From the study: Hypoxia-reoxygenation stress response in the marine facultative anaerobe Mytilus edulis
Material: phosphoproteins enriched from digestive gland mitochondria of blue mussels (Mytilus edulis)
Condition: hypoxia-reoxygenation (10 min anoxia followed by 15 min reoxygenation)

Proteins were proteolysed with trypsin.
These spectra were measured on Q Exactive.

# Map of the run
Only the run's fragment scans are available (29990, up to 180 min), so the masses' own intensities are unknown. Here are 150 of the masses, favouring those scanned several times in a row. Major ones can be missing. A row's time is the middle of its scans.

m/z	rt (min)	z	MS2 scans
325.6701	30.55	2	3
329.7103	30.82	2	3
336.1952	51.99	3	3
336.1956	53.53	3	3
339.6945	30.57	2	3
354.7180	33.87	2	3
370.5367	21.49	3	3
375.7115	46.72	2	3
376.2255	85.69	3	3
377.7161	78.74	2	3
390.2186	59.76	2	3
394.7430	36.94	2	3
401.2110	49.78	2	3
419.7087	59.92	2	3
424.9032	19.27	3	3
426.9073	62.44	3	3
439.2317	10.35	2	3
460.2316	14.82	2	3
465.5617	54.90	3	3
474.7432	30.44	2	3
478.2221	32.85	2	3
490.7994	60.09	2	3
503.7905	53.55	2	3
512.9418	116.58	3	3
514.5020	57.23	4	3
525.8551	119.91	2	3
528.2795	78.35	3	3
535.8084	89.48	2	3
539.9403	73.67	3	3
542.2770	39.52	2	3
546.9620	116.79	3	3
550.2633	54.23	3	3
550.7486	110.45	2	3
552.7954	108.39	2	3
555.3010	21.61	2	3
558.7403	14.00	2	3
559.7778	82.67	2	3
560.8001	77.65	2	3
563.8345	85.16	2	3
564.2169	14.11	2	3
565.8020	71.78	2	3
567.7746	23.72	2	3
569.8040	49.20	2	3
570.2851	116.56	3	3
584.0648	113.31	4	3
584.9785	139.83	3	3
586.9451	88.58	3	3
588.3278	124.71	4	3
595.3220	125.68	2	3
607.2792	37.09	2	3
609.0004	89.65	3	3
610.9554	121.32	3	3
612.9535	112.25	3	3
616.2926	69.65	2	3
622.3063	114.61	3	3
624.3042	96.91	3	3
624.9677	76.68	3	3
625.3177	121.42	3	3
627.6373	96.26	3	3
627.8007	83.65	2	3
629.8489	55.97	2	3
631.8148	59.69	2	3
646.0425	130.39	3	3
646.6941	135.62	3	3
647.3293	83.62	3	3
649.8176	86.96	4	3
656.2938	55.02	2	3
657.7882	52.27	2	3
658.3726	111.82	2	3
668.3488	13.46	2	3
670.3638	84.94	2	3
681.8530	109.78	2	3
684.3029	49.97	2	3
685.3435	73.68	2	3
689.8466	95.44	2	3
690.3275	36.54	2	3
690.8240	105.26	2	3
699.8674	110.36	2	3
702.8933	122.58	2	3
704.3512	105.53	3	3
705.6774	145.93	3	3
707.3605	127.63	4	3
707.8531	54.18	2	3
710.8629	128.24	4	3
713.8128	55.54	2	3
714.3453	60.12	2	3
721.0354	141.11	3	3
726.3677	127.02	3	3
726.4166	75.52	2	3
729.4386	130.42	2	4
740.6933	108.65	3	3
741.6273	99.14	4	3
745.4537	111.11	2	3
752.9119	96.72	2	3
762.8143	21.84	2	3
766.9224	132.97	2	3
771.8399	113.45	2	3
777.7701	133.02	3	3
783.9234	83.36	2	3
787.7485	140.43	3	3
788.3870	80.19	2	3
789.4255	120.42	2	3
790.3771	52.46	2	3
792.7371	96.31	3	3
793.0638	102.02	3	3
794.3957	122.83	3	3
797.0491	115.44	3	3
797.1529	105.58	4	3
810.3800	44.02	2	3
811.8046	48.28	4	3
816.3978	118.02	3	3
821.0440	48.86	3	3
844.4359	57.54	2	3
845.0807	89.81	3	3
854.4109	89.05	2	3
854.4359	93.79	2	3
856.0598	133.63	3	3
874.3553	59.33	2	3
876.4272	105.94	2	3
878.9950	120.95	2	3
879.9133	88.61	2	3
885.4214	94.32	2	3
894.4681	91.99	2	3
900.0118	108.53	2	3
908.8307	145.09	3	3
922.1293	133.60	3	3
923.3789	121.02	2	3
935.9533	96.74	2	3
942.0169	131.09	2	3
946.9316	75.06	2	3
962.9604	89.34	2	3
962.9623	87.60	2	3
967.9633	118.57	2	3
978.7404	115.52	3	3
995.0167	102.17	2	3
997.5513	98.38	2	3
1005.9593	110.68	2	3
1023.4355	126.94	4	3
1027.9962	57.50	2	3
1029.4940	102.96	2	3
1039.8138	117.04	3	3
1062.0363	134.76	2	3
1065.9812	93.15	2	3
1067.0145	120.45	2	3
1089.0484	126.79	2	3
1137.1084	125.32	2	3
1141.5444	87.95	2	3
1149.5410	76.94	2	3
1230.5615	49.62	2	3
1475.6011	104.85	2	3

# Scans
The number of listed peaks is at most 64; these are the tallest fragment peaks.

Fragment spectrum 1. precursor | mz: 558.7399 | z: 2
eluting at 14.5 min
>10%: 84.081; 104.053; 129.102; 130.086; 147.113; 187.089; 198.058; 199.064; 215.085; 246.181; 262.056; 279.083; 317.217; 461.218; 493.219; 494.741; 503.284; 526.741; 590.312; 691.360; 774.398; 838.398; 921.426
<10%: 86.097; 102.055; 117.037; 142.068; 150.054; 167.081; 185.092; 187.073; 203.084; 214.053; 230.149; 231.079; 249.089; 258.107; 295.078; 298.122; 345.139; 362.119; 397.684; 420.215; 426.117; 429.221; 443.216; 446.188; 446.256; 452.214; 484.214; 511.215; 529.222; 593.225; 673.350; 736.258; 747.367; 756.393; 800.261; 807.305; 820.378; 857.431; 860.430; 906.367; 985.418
Peak annotations: 147.11 = y1; 246.18 = y2; 317.22 = y3; 446.26 = y4; 503.28 = y5; 590.31 = y6; 691.36 = y7; 838.40 = y8; 493.22 = y9^2; 279.08 = b2; 426.12 = b3; 800.26 = b7; 129.10 = y1-18; 130.09 = y1-17; 673.35 = y7-18; 774.40 = y8-64; 820.38 = y8-18; 461.22 = y9-64^2; 484.21 = y9-18^2; 215.09 = b2-64; 362.12 = b3-64; 736.26 = b7-64; 807.31 = b8-64; 906.37 = b9-64; 526.74 = precursor-64^2; 187.07 = GE internal; 231.08 = M(+15.99)T-18 internal; 249.09 = M(+15.99)T internal; 258.11 = GEA internal; 295.08 = M(+15.99)M(+15.99) internal; 345.14 = SGEA internal; 84.08 = imm K-17; 102.06 = imm E; 104.05 = imm M
Leading candidate: MM(+15.99)M(+15.99)TSGEAVK
Conf.: near certain
Protein: ADP/ATP translocase (MEDL_43957, A0A8S3TBB4)

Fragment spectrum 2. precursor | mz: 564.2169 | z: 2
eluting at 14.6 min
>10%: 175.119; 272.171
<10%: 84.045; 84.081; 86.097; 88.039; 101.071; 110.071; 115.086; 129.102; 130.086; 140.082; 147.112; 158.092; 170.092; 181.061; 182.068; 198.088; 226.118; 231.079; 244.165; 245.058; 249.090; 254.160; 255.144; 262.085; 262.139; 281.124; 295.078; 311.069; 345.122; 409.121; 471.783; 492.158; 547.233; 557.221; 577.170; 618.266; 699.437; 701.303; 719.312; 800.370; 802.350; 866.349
Peak annotations: 175.12 = y1; 272.17 = y2; 547.23 = y4; 618.27 = y5; 719.31 = y6; 866.35 = y7; 262.09 = b2; 409.12 = b3; 158.09 = y1-17; 254.16 = y2-18; 255.14 = y2-17; 701.30 = y6-18; 802.35 = y7-64; 198.09 = b2-64; 245.06 = b2-17; 345.12 = b3-64; 492.16 = b4-18; 231.08 = M(+15.99)T-18 internal; 249.09 = M(+15.99)T internal; 295.08 = M(+15.99)M(+15.99) internal; 88.04 = imm D
Leading candidate: NM(+15.99)M(+15.99)TAC(+57.02)DPR
Conf.: near certain
Protein: Tubulin beta chain (MEDL_33611, A0A8S3SIJ5)

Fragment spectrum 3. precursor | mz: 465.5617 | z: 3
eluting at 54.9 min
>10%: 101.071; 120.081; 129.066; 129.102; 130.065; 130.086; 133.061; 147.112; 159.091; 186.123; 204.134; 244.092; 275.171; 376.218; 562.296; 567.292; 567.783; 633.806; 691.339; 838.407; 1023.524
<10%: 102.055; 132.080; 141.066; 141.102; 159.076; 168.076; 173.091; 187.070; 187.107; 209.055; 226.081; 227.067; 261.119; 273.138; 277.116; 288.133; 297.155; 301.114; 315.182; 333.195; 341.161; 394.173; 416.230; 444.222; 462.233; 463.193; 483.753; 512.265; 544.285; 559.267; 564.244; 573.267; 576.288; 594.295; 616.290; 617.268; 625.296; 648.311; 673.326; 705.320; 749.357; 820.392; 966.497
Peak annotations: 147.11 = y1; 204.13 = y2; 275.17 = y3; 376.22 = y4; 562.30 = y5; 691.34 = y6; 838.41 = y7; 966.50 = y8; 483.75 = y8^2; 1023.52 = y9; 512.27 = y9^2; 633.81 = y11^2; 129.07 = b2; 244.09 = b3; 129.10 = y1-18; 130.09 = y1-17; 186.12 = y2-18; 187.11 = y2-17; 544.29 = y5-18; 273.14 = y5-17^2; 673.33 = y6-18; 820.39 = y7-18; 567.29 = y10-18^2; 567.78 = y10-17^2; 625.30 = y11-17^2; 226.08 = b3-18; 101.07 = a2; 159.08 = AD-28 internal; 173.09 = TA internal; 187.07 = AD internal; 277.12 = FE internal; 288.13 = WT internal; 301.11 = DQG internal; 462.23 = GKFE internal; 463.19 = FEW internal; 564.24 = FEWT internal; 102.06 = imm E; 120.08 = imm F; 159.09 = imm W
Leading candidate: GADQGKFEWTAGK
Conf.: near certain
Protein: Calreticulin (MEDL_18512, A0A8S3R7D4)

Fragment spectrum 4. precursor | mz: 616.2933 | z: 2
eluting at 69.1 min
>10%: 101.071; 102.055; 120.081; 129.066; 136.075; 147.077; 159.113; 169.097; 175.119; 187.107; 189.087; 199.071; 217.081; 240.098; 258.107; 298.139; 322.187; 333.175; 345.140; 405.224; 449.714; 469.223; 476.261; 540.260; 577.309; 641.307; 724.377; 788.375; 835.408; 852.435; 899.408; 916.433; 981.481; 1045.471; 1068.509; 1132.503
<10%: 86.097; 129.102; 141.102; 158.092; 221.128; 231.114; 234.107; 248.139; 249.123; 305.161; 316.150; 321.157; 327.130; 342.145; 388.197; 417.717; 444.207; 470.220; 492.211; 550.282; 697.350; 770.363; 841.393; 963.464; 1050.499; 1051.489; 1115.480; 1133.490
Peak annotations: 175.12 = y1; 322.19 = y2; 469.22 = y3; 540.26 = y4; 641.31 = y5; 321.16 = y5^2; 788.38 = y6; 916.43 = y7; 1045.47 = y8; 1132.50 = y9; 187.11 = b2; 316.15 = b3; 444.21 = b4; 158.09 = y1-17; 305.16 = y2-17; 405.22 = y3-64; 476.26 = y4-64; 577.31 = y5-64; 724.38 = y6-64; 770.36 = y6-18; 852.44 = y7-64; 899.41 = y7-17; 449.71 = y7-18^2; 981.48 = y8-64; 1068.51 = y9-64; 1115.48 = y9-17; 169.10 = b2-18; 298.14 = b3-18; 159.11 = a2; 189.09 = SE-28 internal; 199.07 = SE-18 internal; 217.08 = SE internal; 221.13 = FT-28 internal; 231.11 = FT-18 internal; 240.10 = EQ-18 internal; 249.12 = FT internal; 258.11 = EQ internal; 327.13 = SEQ-18 internal; 345.14 = SEQ internal; 492.21 = SEQF internal; 101.07 = imm Q; 102.06 = imm E; 120.08 = imm F
Leading candidate: VSEQFTAM(+15.99)FR
Conf.: near certain
Protein: Tubulin beta chain (MEDL_13752, A0A8S3QW63)

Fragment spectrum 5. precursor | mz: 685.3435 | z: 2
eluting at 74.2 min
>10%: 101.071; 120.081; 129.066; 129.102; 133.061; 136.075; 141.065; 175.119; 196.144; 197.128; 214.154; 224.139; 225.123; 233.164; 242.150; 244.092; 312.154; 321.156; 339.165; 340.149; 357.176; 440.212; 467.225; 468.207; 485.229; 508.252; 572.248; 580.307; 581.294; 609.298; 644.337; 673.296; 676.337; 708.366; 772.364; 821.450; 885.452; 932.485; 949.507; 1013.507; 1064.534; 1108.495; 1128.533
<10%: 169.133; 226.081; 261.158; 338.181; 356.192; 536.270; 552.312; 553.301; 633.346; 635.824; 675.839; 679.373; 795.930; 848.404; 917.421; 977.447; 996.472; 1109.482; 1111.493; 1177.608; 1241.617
Peak annotations: 175.12 = y1; 338.18 = y2; 572.25 = y4; 673.30 = y5; 772.36 = y6; 1013.51 = y8; 1128.53 = y9; 1241.62 = y10; 242.15 = b2; 357.18 = b3; 485.23 = b4; 321.16 = y2-17; 508.25 = y4-64; 609.30 = y5-64; 708.37 = y6-64; 821.45 = y7-64; 949.51 = y8-64; 996.47 = y8-17; 1064.53 = y9-64; 224.14 = b2-18; 225.12 = b2-17; 339.17 = b3-18; 340.15 = b3-17; 467.23 = b4-18; 468.21 = b4-17; 580.31 = b5-18; 581.29 = b5-17; 679.37 = b6-18; 101.07 = a1; 214.15 = a2; 676.34 = precursor-18^2; 244.09 = DQ internal; 136.08 = imm Y
Leading candidate: QLDQLVTSM(+15.99)YR
Conf.: near certain
Protein: DUOX (MEDL_49121, A0A8S3TS27)

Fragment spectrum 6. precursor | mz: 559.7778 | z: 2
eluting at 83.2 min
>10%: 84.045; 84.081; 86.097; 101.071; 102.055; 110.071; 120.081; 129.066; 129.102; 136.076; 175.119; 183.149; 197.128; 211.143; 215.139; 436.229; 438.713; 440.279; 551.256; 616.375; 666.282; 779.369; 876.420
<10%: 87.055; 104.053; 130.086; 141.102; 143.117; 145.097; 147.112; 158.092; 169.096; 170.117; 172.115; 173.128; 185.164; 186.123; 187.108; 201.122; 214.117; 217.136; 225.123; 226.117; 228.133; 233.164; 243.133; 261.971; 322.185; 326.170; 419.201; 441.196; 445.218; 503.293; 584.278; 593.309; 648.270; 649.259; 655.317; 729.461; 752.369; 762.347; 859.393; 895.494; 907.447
Peak annotations: 175.12 = y1; 322.19 = y2; 436.23 = y3; 551.26 = y4; 666.28 = y5; 779.37 = y6; 876.42 = y7; 438.71 = y7^2; 243.13 = b2; 158.09 = y1-17; 419.20 = y3-17; 648.27 = y5-18; 649.26 = y5-17; 762.35 = y6-17; 859.39 = y7-17; 225.12 = b2-18; 102.06 = a1; 215.14 = a2; 183.15 = IP-28 internal; 211.14 = IP internal; 326.17 = PLD internal; 441.20 = PLDD internal; 84.05 = imm E-18; 86.10 = imm L/I; 87.06 = imm N; 120.08 = imm F
Leading candidate: EIPLDDNFR
Conf.: near certain
Protein: Sodium/potassium-transporting ATPase subunit alpha (MEDL_12632, A0A8S3QQF6)

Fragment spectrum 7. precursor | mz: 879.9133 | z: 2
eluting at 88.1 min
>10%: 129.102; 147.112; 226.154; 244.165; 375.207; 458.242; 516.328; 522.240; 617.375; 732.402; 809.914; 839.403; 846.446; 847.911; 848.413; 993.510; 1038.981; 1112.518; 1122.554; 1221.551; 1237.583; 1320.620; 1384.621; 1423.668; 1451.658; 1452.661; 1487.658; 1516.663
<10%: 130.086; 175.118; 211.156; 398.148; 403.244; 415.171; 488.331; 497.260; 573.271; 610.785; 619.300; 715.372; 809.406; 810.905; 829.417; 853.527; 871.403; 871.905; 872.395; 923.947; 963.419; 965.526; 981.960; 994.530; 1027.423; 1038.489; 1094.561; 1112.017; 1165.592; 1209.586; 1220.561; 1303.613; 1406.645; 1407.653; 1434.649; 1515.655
Peak annotations: 147.11 = y1; 244.17 = y2; 375.21 = y3; 522.24 = y4; 1027.42 = y8; 403.24 = b3; 516.33 = b4; 617.38 = b5; 732.40 = b6; 846.45 = b7; 993.51 = b8; 497.26 = b8^2; 1122.55 = b9; 1237.58 = b10; 619.30 = b10^2; 1384.62 = b11; 1515.66 = b12; 129.10 = y1-18; 130.09 = y1-17; 226.15 = y2-18; 458.24 = y4-64; 573.27 = y5-64; 963.42 = y8-64; 715.37 = b6-17; 829.42 = b7-17; 1220.56 = b10-17; 610.79 = b10-17^2; 1320.62 = b11-64; 1451.66 = b12-64; 488.33 = a4; 1094.56 = a9; 1209.59 = a10; 1487.66 = a12; 847.91 = precursor-64^2; 871.40 = precursor-17^2; 848.41 = precursor-64^2 isotope; 871.91 = precursor-17^2 isotope; 1452.66 = b12-64 isotope; 1516.66 = b12 isotope
Leading candidate: RVFITDNFEDM(+15.99)MPK
Conf.: near certain
Protein: HSP90B (MEDL_30224, A0A8S3SEB5)

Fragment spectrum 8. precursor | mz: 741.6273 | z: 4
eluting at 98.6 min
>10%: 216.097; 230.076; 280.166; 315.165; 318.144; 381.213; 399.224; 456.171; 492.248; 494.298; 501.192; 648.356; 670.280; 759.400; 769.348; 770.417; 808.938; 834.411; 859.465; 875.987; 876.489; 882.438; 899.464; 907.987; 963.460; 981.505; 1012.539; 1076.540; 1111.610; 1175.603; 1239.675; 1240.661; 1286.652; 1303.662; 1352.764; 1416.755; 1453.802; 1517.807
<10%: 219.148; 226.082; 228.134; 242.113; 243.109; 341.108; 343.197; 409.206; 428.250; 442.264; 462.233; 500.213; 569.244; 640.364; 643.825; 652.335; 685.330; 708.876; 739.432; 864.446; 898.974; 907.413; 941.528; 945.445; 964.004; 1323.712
Peak annotations: 492.25 = y4; 648.36 = y5; 834.41 = y7; 963.46 = y8; 1076.54 = y9; 1175.60 = y10; 1303.66 = y11; 652.34 = y11^2; 1416.76 = y12; 708.88 = y12^2; 1517.81 = y13; 759.40 = y13^2; 808.94 = y14^2; 859.47 = y15^2; 907.99 = y16^2; 216.10 = b2; 315.17 = b3; 462.23 = b4; 907.41 = b9; 428.25 = y4-64; 770.42 = y7-64; 945.45 = y8-18; 1012.54 = y9-64; 1111.61 = y10-64; 1286.65 = y11-17; 643.83 = y11-17^2; 1453.80 = y13-64; 875.99 = y16-64^2; 898.97 = y16-18^2; 899.46 = y16-17^2; 228.13 = QV internal; 230.08 = DN internal; 243.11 = NQ internal; 343.20 = TIQ internal; 399.22 = PTVT internal; 442.26 = VTIQ internal; 640.36 = PTVTIQ internal; 876.49 = y16-64^2 isotope
Leading candidate: SQVFSTAADNQPTVTIQVLEGERPM(+15.99)TK
Conf.: near certain
Protein: HSPA5 (MEDL_40066, A0A8S3T5E1)

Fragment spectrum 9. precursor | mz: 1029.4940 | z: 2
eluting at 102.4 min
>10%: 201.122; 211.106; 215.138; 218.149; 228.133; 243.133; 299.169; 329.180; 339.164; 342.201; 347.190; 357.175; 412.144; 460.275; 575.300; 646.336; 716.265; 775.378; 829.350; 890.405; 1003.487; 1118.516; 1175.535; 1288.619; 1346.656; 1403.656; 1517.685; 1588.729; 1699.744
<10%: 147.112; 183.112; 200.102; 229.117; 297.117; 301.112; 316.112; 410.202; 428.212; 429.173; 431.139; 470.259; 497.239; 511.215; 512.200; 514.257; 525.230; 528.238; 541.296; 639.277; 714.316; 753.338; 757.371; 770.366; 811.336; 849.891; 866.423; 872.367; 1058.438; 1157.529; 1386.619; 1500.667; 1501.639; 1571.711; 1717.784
Peak annotations: 147.11 = y1; 218.15 = y2; 347.19 = y3; 460.28 = y4; 575.30 = y5; 646.34 = y6; 775.38 = y7; 890.41 = y8; 1003.49 = y9; 1118.52 = y10; 1175.54 = y11; 1288.62 = y12; 1403.66 = y13; 1517.69 = y14; 1588.73 = y15; 243.13 = b2; 342.20 = b3; 470.26 = b4; 541.30 = b5; 770.37 = b7; 201.12 = y2-17; 329.18 = y3-18; 757.37 = y7-18; 1157.53 = y11-18; 1386.62 = y13-17; 1500.67 = y14-17; 1571.71 = y15-17; 1699.74 = y16-17; 849.89 = y16-18^2; 753.34 = b7-17; 866.42 = b8-17; 215.14 = a2; 200.10 = QA internal; 211.11 = EV-18 internal; 228.13 = VQ internal; 229.12 = EV internal; 299.17 = VQA internal; 301.11 = AND internal; 316.11 = DEA internal; 339.16 = EVQ-18 internal; 357.18 = EVQ internal; 428.21 = EVQA internal; 429.17 = QAND internal; 431.14 = DEAD internal
Leading candidate: IEVQANDLGDLDEADIEAK
Conf.: near certain
Protein: DSTN (MEDL_23198, A0A8S3RR89)

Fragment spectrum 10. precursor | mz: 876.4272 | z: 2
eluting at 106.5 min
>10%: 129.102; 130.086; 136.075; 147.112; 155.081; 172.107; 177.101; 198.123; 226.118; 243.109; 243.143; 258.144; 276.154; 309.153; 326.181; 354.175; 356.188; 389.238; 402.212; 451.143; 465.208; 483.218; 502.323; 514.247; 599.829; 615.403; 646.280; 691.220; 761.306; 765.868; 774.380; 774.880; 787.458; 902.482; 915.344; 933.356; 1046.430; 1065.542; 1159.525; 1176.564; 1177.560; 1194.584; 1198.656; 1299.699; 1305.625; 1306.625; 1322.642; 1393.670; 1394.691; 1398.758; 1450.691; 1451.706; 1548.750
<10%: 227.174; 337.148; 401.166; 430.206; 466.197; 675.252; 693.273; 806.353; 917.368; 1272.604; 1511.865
Peak annotations: 147.11 = y1; 276.15 = y2; 389.24 = y3; 502.32 = y4; 615.40 = y5; 787.46 = y7; 902.48 = y8; 1065.54 = y9; 1194.58 = y10; 1322.64 = y11; 1393.67 = y12; 1450.69 = y13; 774.38 = y14^2; 430.21 = b5; 129.10 = y1-18; 130.09 = y1-17; 258.14 = y2-18; 1176.56 = y10-18; 1177.56 = y10-17; 1305.63 = y11-17; 765.87 = y14-17^2; 177.10 = a2; 402.21 = a5; 155.08 = PG internal; 226.12 = PGA internal; 227.17 = LL internal; 354.18 = PGAQ internal; 401.17 = DGDL internal; 451.14 = YDGD internal; 483.22 = PGAQE internal; 646.28 = PGAQEY internal; 136.08 = imm Y; 774.88 = y14^2 isotope; 1306.63 = y11-17 isotope; 1451.71 = y13 isotope
Leading candidate: GFPGAQEYDGDLLLEK
Conf.: near certain
Protein: glutamate dehydrogenase [NAD(P)(+)] (MEDL_31120, A0A8S3SAR2)

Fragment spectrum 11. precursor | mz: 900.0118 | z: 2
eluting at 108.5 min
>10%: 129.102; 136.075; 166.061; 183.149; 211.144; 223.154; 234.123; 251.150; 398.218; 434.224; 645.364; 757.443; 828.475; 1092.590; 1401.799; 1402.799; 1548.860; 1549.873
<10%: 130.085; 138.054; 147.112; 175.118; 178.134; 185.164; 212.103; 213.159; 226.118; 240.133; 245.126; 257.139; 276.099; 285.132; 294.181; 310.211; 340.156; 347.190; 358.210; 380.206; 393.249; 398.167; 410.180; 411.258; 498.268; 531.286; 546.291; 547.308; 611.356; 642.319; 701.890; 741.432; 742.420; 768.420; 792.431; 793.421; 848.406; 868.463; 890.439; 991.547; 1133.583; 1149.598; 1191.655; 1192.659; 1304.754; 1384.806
Peak annotations: 147.11 = y1; 347.19 = y3; 434.22 = y4; 547.31 = y5; 757.44 = y7; 828.48 = y8; 991.55 = y9; 1092.59 = y10; 1191.66 = y11; 1304.75 = y12; 1401.80 = y13; 1548.86 = y14; 251.15 = b2; 398.22 = b3; 129.10 = y1-18; 130.09 = y1-17; 380.21 = b3-18; 223.15 = a2; 183.15 = PL-28 internal; 185.16 = LV-28 internal; 211.14 = PL internal; 213.16 = LV internal; 245.13 = FP internal; 257.14 = HF-28 internal; 285.13 = HF internal; 310.21 = PLV internal; 358.21 = FPL internal; 411.26 = PLVT internal; 645.36 = PLVTYA internal; 136.08 = imm Y; 1192.66 = y11 isotope; 1402.80 = y13 isotope; 1549.87 = y14 isotope
Leading candidate: IHFPLVTYAPIISAEK
Conf.: near certain
Protein: a variant or close relative of Tubulin alpha chain (MEDL_28914, A0A8S3S9R3)

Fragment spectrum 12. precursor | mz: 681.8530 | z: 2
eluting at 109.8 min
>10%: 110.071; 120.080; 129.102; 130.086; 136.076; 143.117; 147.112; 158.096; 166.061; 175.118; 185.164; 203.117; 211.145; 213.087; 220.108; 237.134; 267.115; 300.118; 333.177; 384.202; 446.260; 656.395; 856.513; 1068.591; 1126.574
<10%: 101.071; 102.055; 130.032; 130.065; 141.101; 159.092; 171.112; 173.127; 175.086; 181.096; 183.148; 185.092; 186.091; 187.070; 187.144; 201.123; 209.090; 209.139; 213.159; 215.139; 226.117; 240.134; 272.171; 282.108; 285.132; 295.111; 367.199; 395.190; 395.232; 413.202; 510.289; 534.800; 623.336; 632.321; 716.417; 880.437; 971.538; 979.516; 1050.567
Peak annotations: 147.11 = y1; 333.18 = y3; 446.26 = y4; 656.40 = y6; 856.51 = y8; 971.54 = y9; 1068.59 = y10; 534.80 = y10^2; 295.11 = b2; 129.10 = y1-18; 130.09 = y1-17; 267.12 = a2; 143.12 = IG-28 internal; 171.11 = IG internal; 173.13 = SI-28 internal; 183.15 = IP-28 internal; 185.09 = PD-28 internal; 187.07 = GE internal; 201.12 = SI internal; 211.15 = IP internal; 213.09 = PD internal; 282.11 = PDS-18 internal; 300.12 = PDS internal; 413.20 = PDSI internal; 510.29 = PLIGE internal; 623.34 = PDSIPL internal; 102.06 = imm E; 120.08 = imm F
Leading candidate: M(+15.99)FPDSIPLIGEK
Conf.: near certain
Protein: KMO (MEDL_57438, A0A8S3UJH0)

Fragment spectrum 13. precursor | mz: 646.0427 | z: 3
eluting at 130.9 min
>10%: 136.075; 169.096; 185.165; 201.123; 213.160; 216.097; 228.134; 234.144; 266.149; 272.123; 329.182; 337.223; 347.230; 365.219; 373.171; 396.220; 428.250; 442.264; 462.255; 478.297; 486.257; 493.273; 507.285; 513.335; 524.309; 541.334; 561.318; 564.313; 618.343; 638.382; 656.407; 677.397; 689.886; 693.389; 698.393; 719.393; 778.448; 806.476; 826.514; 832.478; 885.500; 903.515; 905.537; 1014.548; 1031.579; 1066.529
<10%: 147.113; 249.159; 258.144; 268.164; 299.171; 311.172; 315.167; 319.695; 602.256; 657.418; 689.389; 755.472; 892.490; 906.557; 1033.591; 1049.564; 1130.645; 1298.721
Peak annotations: 147.11 = y1; 234.14 = y2; 347.23 = y3; 462.26 = y4; 561.32 = y5; 618.34 = y6; 719.39 = y7; 832.48 = y8; 903.52 = y9; 1031.58 = y10; 1130.65 = y11; 1298.72 = y13; 698.39 = y14^2; 213.16 = b2; 428.25 = b4; 541.33 = b5; 638.38 = b6; 806.48 = b8; 905.54 = b9; 1033.59 = b10; 885.50 = y9-18; 1014.55 = y10-17; 507.29 = y10-18^2; 689.39 = y14-18^2; 689.89 = y14-17^2; 524.31 = b5-17; 185.17 = a2; 513.34 = a5; 169.10 = PA internal; 201.12 = LS internal; 216.10 = SQ internal; 228.13 = VQ internal; 258.14 = TGV internal; 266.15 = PPA internal; 268.16 = PAV internal; 272.12 = GVD internal; 299.17 = AVQ internal; 311.17 = SQL-18 internal; 315.17 = VSQ internal; 329.18 = SQL internal; 365.22 = PPAV internal; 373.17 = TGVD internal; 396.22 = PAVQ internal; 493.27 = PPAVQ internal; 564.31 = PPAVQA internal
Leading candidate: LVSQLPPAVQALTGVDLSK
Conf.: near certain
Protein: FLOT (MEDL_48705, A0A8S3TR37)

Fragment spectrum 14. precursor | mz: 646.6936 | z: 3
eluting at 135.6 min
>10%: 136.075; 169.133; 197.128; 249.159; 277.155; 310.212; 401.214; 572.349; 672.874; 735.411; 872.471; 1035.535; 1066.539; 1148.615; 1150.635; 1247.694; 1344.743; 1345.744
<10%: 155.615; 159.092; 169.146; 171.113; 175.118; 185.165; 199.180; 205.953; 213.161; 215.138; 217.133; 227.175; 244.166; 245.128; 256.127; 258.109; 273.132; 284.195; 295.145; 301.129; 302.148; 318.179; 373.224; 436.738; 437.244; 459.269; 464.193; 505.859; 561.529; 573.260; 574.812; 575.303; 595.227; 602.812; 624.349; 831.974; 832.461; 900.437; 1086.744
Peak annotations: 175.12 = y1; 459.27 = y4; 572.35 = y5; 735.41 = y6; 872.47 = y7; 436.74 = y7^2; 1035.54 = y8; 1148.62 = y9; 574.81 = y9^2; 1247.69 = y10; 624.35 = y10^2; 1344.74 = y11; 672.87 = y11^2; 277.16 = b2; 249.16 = a2; 169.13 = PV-28 internal; 171.11 = LG internal; 185.17 = VI-28 internal; 197.13 = PV internal; 199.18 = IL-28 internal; 213.16 = VI internal; 217.13 = FP-28 internal; 227.18 = IL internal; 245.13 = FP internal; 273.13 = YH-28 internal; 284.20 = ILG internal; 301.13 = YH internal; 302.15 = GFP internal; 310.21 = PVI internal; 318.18 = LGF internal; 464.19 = YHY internal; 136.08 = imm Y; 1345.74 = y11 isotope
Leading candidate: YILGFPVIYHYINGIR
Conf.: near certain
Protein: SDHC (MEDL_22697, A0A8S3RNN9)

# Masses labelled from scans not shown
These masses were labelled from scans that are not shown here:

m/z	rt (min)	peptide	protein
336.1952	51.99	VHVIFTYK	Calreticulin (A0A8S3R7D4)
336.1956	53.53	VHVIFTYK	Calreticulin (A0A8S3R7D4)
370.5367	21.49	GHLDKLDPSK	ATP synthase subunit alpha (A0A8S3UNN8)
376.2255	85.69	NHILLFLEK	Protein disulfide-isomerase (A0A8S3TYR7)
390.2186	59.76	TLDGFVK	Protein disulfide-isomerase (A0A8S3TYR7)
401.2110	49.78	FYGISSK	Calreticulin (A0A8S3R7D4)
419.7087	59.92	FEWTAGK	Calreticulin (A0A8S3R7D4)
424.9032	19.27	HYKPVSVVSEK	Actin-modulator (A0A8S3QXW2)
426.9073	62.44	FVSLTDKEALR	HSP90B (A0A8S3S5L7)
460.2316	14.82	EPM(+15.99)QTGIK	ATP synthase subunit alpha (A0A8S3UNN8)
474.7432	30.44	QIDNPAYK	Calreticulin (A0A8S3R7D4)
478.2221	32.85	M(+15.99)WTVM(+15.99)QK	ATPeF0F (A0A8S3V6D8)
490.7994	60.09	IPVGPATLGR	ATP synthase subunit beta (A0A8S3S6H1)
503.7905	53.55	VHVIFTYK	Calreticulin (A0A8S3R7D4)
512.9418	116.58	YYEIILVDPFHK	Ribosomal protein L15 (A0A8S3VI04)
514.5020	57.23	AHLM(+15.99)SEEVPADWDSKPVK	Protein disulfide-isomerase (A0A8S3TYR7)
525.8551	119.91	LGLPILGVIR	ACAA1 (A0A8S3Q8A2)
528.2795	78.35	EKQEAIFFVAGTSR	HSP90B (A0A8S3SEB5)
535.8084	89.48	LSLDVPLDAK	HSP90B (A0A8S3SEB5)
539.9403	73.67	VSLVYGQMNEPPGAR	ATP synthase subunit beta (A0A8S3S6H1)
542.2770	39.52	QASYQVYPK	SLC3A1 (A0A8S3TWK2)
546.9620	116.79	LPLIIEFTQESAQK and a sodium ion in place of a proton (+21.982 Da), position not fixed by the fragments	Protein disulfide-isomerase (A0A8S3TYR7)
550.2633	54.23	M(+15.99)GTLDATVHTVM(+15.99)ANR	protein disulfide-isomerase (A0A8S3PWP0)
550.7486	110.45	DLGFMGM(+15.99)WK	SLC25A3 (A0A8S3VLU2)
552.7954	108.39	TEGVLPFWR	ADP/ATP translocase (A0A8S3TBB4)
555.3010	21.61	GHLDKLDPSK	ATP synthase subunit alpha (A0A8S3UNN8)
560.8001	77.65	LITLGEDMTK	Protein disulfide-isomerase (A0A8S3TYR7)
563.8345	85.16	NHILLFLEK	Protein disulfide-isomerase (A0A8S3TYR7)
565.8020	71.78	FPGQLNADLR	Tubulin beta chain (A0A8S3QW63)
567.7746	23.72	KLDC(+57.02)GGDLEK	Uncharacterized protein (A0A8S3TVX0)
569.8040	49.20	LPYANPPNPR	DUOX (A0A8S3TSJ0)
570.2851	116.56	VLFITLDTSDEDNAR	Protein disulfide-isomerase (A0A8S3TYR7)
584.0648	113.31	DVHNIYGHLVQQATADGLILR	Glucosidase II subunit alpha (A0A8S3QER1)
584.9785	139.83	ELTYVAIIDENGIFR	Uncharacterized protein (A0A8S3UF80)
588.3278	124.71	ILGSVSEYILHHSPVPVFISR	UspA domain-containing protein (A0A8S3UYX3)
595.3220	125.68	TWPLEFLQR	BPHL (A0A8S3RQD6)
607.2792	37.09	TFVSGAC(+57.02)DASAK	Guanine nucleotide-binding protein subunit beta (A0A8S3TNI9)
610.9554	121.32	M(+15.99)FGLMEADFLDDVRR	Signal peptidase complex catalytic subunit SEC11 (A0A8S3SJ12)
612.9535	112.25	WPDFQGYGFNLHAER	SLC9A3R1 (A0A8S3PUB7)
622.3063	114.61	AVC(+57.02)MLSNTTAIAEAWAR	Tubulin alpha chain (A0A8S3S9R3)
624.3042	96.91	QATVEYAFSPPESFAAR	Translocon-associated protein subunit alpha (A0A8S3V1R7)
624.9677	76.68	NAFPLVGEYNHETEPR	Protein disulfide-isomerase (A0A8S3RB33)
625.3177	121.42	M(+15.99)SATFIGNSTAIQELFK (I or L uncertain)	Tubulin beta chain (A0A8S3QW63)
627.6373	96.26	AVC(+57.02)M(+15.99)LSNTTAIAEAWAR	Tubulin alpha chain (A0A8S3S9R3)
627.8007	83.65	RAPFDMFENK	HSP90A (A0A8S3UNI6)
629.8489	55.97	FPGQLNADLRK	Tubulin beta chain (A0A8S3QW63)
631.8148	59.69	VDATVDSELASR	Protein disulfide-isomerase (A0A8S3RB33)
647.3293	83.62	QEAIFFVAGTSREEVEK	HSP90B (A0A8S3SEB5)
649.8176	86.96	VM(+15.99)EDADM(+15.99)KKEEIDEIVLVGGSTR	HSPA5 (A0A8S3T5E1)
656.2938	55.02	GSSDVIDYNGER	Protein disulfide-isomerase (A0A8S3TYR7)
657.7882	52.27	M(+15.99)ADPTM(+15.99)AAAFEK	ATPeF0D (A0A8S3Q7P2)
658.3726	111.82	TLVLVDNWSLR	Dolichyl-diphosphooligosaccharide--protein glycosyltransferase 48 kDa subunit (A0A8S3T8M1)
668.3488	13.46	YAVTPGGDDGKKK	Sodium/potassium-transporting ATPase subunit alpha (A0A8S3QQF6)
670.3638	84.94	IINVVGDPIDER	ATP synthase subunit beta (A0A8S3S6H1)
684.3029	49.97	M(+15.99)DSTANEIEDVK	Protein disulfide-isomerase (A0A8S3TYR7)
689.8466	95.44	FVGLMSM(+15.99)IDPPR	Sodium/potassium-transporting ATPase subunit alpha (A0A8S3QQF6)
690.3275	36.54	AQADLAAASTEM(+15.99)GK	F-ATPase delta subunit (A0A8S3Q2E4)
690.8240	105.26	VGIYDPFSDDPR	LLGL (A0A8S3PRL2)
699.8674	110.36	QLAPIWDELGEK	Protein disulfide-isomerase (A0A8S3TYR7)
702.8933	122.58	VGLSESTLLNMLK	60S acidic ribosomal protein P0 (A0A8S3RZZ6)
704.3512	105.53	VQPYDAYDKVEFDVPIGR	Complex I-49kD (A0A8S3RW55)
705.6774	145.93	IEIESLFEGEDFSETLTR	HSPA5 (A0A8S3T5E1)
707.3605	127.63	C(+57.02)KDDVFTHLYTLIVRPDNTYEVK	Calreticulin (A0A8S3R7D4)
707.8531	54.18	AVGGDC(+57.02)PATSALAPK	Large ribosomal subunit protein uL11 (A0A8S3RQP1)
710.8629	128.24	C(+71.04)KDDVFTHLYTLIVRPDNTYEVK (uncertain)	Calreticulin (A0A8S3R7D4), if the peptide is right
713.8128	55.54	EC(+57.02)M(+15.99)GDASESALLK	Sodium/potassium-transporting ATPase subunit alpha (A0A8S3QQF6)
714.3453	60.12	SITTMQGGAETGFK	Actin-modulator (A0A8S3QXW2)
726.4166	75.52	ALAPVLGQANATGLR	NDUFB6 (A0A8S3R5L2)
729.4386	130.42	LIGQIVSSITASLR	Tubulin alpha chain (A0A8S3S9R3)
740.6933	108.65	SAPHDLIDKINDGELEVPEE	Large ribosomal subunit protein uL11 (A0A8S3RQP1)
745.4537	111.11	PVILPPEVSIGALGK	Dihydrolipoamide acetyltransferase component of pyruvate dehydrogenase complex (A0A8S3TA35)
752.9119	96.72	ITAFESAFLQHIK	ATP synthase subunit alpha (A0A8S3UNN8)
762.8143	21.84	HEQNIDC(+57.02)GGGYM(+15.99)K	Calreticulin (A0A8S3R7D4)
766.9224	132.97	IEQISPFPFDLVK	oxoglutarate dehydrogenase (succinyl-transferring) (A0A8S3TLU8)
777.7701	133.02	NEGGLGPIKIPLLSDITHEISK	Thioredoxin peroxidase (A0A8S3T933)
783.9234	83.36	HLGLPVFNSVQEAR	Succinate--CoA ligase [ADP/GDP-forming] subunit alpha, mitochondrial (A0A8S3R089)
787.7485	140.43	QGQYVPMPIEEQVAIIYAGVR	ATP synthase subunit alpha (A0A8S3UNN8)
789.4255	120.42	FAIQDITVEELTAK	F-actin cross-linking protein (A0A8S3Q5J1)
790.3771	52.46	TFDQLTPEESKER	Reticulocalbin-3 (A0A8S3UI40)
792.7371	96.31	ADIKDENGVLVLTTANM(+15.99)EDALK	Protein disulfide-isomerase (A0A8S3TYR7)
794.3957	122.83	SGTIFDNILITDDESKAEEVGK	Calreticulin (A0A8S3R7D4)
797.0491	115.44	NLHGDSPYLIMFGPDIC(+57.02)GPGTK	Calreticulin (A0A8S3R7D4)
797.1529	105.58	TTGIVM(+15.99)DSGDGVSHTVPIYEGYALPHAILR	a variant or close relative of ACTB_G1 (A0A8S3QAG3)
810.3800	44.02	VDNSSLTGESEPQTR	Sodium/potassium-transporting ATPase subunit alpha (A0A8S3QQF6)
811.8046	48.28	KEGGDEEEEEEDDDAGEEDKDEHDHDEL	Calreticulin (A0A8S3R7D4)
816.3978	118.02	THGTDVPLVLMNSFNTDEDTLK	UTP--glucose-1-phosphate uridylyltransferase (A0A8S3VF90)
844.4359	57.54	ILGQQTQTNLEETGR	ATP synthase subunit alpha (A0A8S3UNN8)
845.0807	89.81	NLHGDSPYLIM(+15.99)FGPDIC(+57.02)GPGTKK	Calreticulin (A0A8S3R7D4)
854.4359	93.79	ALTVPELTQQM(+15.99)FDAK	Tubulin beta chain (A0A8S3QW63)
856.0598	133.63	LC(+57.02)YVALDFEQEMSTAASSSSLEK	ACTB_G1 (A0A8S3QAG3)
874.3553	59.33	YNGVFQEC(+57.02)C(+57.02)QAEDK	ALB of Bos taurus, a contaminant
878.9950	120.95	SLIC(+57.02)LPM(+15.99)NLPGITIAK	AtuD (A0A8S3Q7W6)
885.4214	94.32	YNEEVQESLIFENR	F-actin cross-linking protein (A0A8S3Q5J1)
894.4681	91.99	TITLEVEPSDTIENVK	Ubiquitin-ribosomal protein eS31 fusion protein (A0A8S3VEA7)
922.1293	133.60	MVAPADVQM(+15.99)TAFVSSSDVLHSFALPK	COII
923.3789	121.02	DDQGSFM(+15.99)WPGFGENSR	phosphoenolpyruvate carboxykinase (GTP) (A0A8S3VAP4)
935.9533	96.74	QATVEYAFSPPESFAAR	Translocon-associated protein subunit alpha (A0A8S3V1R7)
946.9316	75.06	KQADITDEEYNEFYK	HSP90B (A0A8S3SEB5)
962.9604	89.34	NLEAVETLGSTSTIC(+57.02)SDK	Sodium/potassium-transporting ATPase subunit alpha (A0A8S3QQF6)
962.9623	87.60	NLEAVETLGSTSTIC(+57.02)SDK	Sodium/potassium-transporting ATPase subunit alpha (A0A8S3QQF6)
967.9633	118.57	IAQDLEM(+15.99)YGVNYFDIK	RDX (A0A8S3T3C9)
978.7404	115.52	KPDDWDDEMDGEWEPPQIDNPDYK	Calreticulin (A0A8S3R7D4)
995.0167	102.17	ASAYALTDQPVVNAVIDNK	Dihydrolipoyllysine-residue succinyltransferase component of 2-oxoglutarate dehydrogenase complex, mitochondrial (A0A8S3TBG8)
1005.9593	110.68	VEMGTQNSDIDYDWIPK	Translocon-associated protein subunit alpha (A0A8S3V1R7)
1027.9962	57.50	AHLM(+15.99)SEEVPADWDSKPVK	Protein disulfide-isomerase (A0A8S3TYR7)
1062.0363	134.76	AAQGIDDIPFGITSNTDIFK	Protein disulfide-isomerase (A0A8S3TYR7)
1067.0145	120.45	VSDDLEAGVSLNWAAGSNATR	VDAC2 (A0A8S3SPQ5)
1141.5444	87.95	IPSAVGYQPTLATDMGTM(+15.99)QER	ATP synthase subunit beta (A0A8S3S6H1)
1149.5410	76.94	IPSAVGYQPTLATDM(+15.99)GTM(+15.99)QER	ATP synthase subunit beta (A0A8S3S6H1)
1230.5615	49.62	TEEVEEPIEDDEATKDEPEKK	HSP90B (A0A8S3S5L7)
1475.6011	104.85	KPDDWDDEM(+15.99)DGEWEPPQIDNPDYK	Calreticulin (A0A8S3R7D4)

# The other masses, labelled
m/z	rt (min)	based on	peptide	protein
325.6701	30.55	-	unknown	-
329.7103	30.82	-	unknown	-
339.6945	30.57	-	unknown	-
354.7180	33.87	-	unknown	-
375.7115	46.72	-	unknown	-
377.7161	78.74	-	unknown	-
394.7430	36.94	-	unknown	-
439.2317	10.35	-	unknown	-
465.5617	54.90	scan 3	GADQGKFEWTAGK	Calreticulin (A0A8S3R7D4)
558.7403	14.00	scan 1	MM(+15.99)M(+15.99)TSGEAVK	ADP/ATP translocase (A0A8S3TBB4)
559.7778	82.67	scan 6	EIPLDDNFR	Sodium/potassium-transporting ATPase subunit alpha (A0A8S3QQF6)
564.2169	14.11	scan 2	NM(+15.99)M(+15.99)TAC(+57.02)DPR	Tubulin beta chain (A0A8S3SIJ5)
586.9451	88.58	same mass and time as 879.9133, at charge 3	RVFITDNFEDM(+15.99)MPK	HSP90B (A0A8S3SEB5)
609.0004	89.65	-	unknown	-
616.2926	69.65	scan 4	VSEQFTAM(+15.99)FR	Tubulin beta chain (A0A8S3QW63)
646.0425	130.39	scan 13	LVSQLPPAVQALTGVDLSK	FLOT (A0A8S3TR37)
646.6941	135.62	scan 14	YILGFPVIYHYINGIR	SDHC (A0A8S3RNN9)
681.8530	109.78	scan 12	M(+15.99)FPDSIPLIGEK	KMO (A0A8S3UJH0)
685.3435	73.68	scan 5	QLDQLVTSM(+15.99)YR	DUOX (A0A8S3TS27)
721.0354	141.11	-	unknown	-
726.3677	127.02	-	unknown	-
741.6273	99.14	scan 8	SQVFSTAADNQPTVTIQVLEGERPM(+15.99)TK	HSPA5 (A0A8S3T5E1)
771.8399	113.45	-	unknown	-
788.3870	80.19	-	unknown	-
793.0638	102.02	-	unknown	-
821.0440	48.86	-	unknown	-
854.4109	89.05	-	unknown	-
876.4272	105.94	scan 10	GFPGAQEYDGDLLLEK	glutamate dehydrogenase [NAD(P)(+)] (A0A8S3SAR2)
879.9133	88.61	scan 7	RVFITDNFEDM(+15.99)MPK	HSP90B (A0A8S3SEB5)
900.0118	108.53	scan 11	IHFPLVTYAPIISAEK	a variant or close relative of Tubulin alpha chain (A0A8S3S9R3)
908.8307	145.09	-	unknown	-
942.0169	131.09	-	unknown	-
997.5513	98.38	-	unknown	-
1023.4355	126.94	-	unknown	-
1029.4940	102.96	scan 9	IEVQANDLGDLDEADIEAK	DSTN (A0A8S3RR89)
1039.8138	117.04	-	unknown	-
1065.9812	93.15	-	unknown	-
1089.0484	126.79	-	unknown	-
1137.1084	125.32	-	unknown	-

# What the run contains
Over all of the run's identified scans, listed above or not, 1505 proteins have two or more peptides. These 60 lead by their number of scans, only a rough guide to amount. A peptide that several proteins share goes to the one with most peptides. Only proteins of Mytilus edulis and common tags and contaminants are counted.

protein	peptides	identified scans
Protein disulfide-isomerase (MEDL_49254, A0A8S3TYR7)	57	815
ATP synthase subunit beta (MEDL_31158, A0A8S3S6H1)	39	753
ATP synthase subunit alpha (MEDL_55948, A0A8S3UNN8)	51	599
Calreticulin (MEDL_18512, A0A8S3R7D4)	44	432
HSPA5 (MEDL_40066, A0A8S3T5E1)	47	208
Tubulin beta chain (MEDL_13752, A0A8S3QW63)	36	206
HSP90B (MEDL_30224, A0A8S3SEB5)	46	197
Tubulin alpha chain (MEDL_28914, A0A8S3S9R3)	44	187
NAD-dependent epimerase/dehydratase domain-containing protein (MEDL_32712, A0A8S3SEA7)	40	150
F-actin cross-linking protein (MEDL_7186, A0A8S3Q5J1)	59	145
ADP/ATP translocase (MEDL_43957, A0A8S3TBB4)	22	145
Sodium/potassium-transporting ATPase subunit alpha (MEDL_12632, A0A8S3QQF6)	50	140
ACTB_G1 (MEDL_9034, A0A8S3QAG3)	43	135
HSP90A (MEDL_57432, A0A8S3UNI6)	45	99
LLGL (MEDL_1869, A0A8S3PRL2)	48	97
HSP90B (MEDL_30204, A0A8S3S5L7)	28	96
Albumin (ALB, P02769, Bos taurus), a common contaminant	43	92
SLC9A3R1 (MEDL_3036, A0A8S3PUB7)	31	84
RDX (MEDL_36806, A0A8S3T3C9)	36	80
60S acidic ribosomal protein P0 (MEDL_26391, A0A8S3RZZ6)	22	75
Protein disulfide-isomerase (MEDL_18638, A0A8S3RB33)	31	73
ATP synthase subunit b (MEDL_26226, A0A8S3S1F7)	10	69
ATP synthase subunit beta (Q6PTH6)	3	66
Major vault protein (MEDL_1285, A0A8S3PSE1)	41	63
Glucosidase II subunit alpha (MEDL_10364, A0A8S3QER1)	36	62
pyruvate carboxylase (MEDL_25754, A0A8S3RTJ0)	38	59
SPTA (MEDL_68691, A0A8S3VJJ1)	52	58
Galectin domain-containing protein (MEDL_66897, A0A8S3VNS3)	31	58
Tyrosine-protein kinase (MEDL_6393, A0A8S3Q462)	31	55
phosphoenolpyruvate carboxykinase (GTP) (MEDL_62346, A0A8S3VAP4)	27	55
Ras GTPase-activating-like protein IQGAP1,Ras GTPase-activating-like protein IQGAP3,Ras GTPase-activating-like protein IQGAP2 (MEDL_30399, A0A8S3S8P5)	42	54
VCP (MEDL_2453, A0A8S3PZ30)	28	54
Spectrin beta chain (MEDL_33066, A0A8S3SLQ4)	44	51
14-3-3 protein epsilon (MEDL_53474, A0A8S3UF93)	22	50
Microtubule-associated protein futsch,Electromotor neuron-associated protein 2 (MEDL_48354, A0A8S3TQ29)	31	49
HSPA1s (MEDL_58909, A0A8S3UNB4)	27	49
DUOX (MEDL_49121, A0A8S3TS27)	26	49
SLC3A1 (MEDL_48134, A0A8S3TWK2)	24	48
SLC25A3 (MEDL_67420, A0A8S3VLU2)	17	48
phosphoenolpyruvate carboxykinase (GTP) (MEDL_62370, A0A8S3UYT5)	35	47
proton-translocating NAD(P)(+) transhydrogenase (MEDL_67660, A0A8S3VMN0)	27	47
Glycine cleavage system P protein (MEDL_18607, A0A8S3R8L1)	27	46
Oligomycin sensitivity conferral protein (MEDL_12134, A0A8S3QNZ0)	13	45
STOM (MEDL_37492, A0A8S3T114)	17	44
Dihydrolipoyllysine-residue succinyltransferase component of 2-oxoglutarate dehydrogenase complex, mitochondrial (MEDL_41700, A0A8S3TBG8)	16	44
LRPPRC (MEDL_48051, A0A8S3TNW7)	25	43
Calcium-transporting ATPase (MEDL_42042, A0A8S3TCB2)	25	43
protein disulfide-isomerase (MEDL_3783, A0A8S3PWP0)	10	43
Isocitrate dehydrogenase [NADP] (MEDL_67662, A0A8S3VHW6)	24	42
oxoglutarate dehydrogenase (succinyl-transferring) (MEDL_47223, A0A8S3TLU8)	30	41
ABC-type glutathione-S-conjugate transporter (MEDL_58074, A0A8S3UR05)	28	41
2-oxoisovalerate dehydrogenase subunit alpha (MEDL_18244, A0A8S3R720)	19	41
Dolichyl-diphosphooligosaccharide--protein glycosyltransferase subunit 2 (MEDL_56107, A0A8S3UP20)	23	40
VDAC2 (MEDL_32492, A0A8S3SPQ5)	15	40
CAND1 (MEDL_44298, A0A8S3TDR3)	29	39
NAD(P)H oxidase (H2O2-forming) (MEDL_7909, A0A8S3QDP3)	27	39
DLG1 (MEDL_20733, A0A8S3RHZ5)	26	39
Clathrin heavy chain (MEDL_5852, A0A8S3Q3R5)	31	38
TRAP1 (MEDL_12079, A0A8S3QNR0)	24	38
Sorting nexin-2 (MEDL_19186, A0A8S3R6G4)	23	37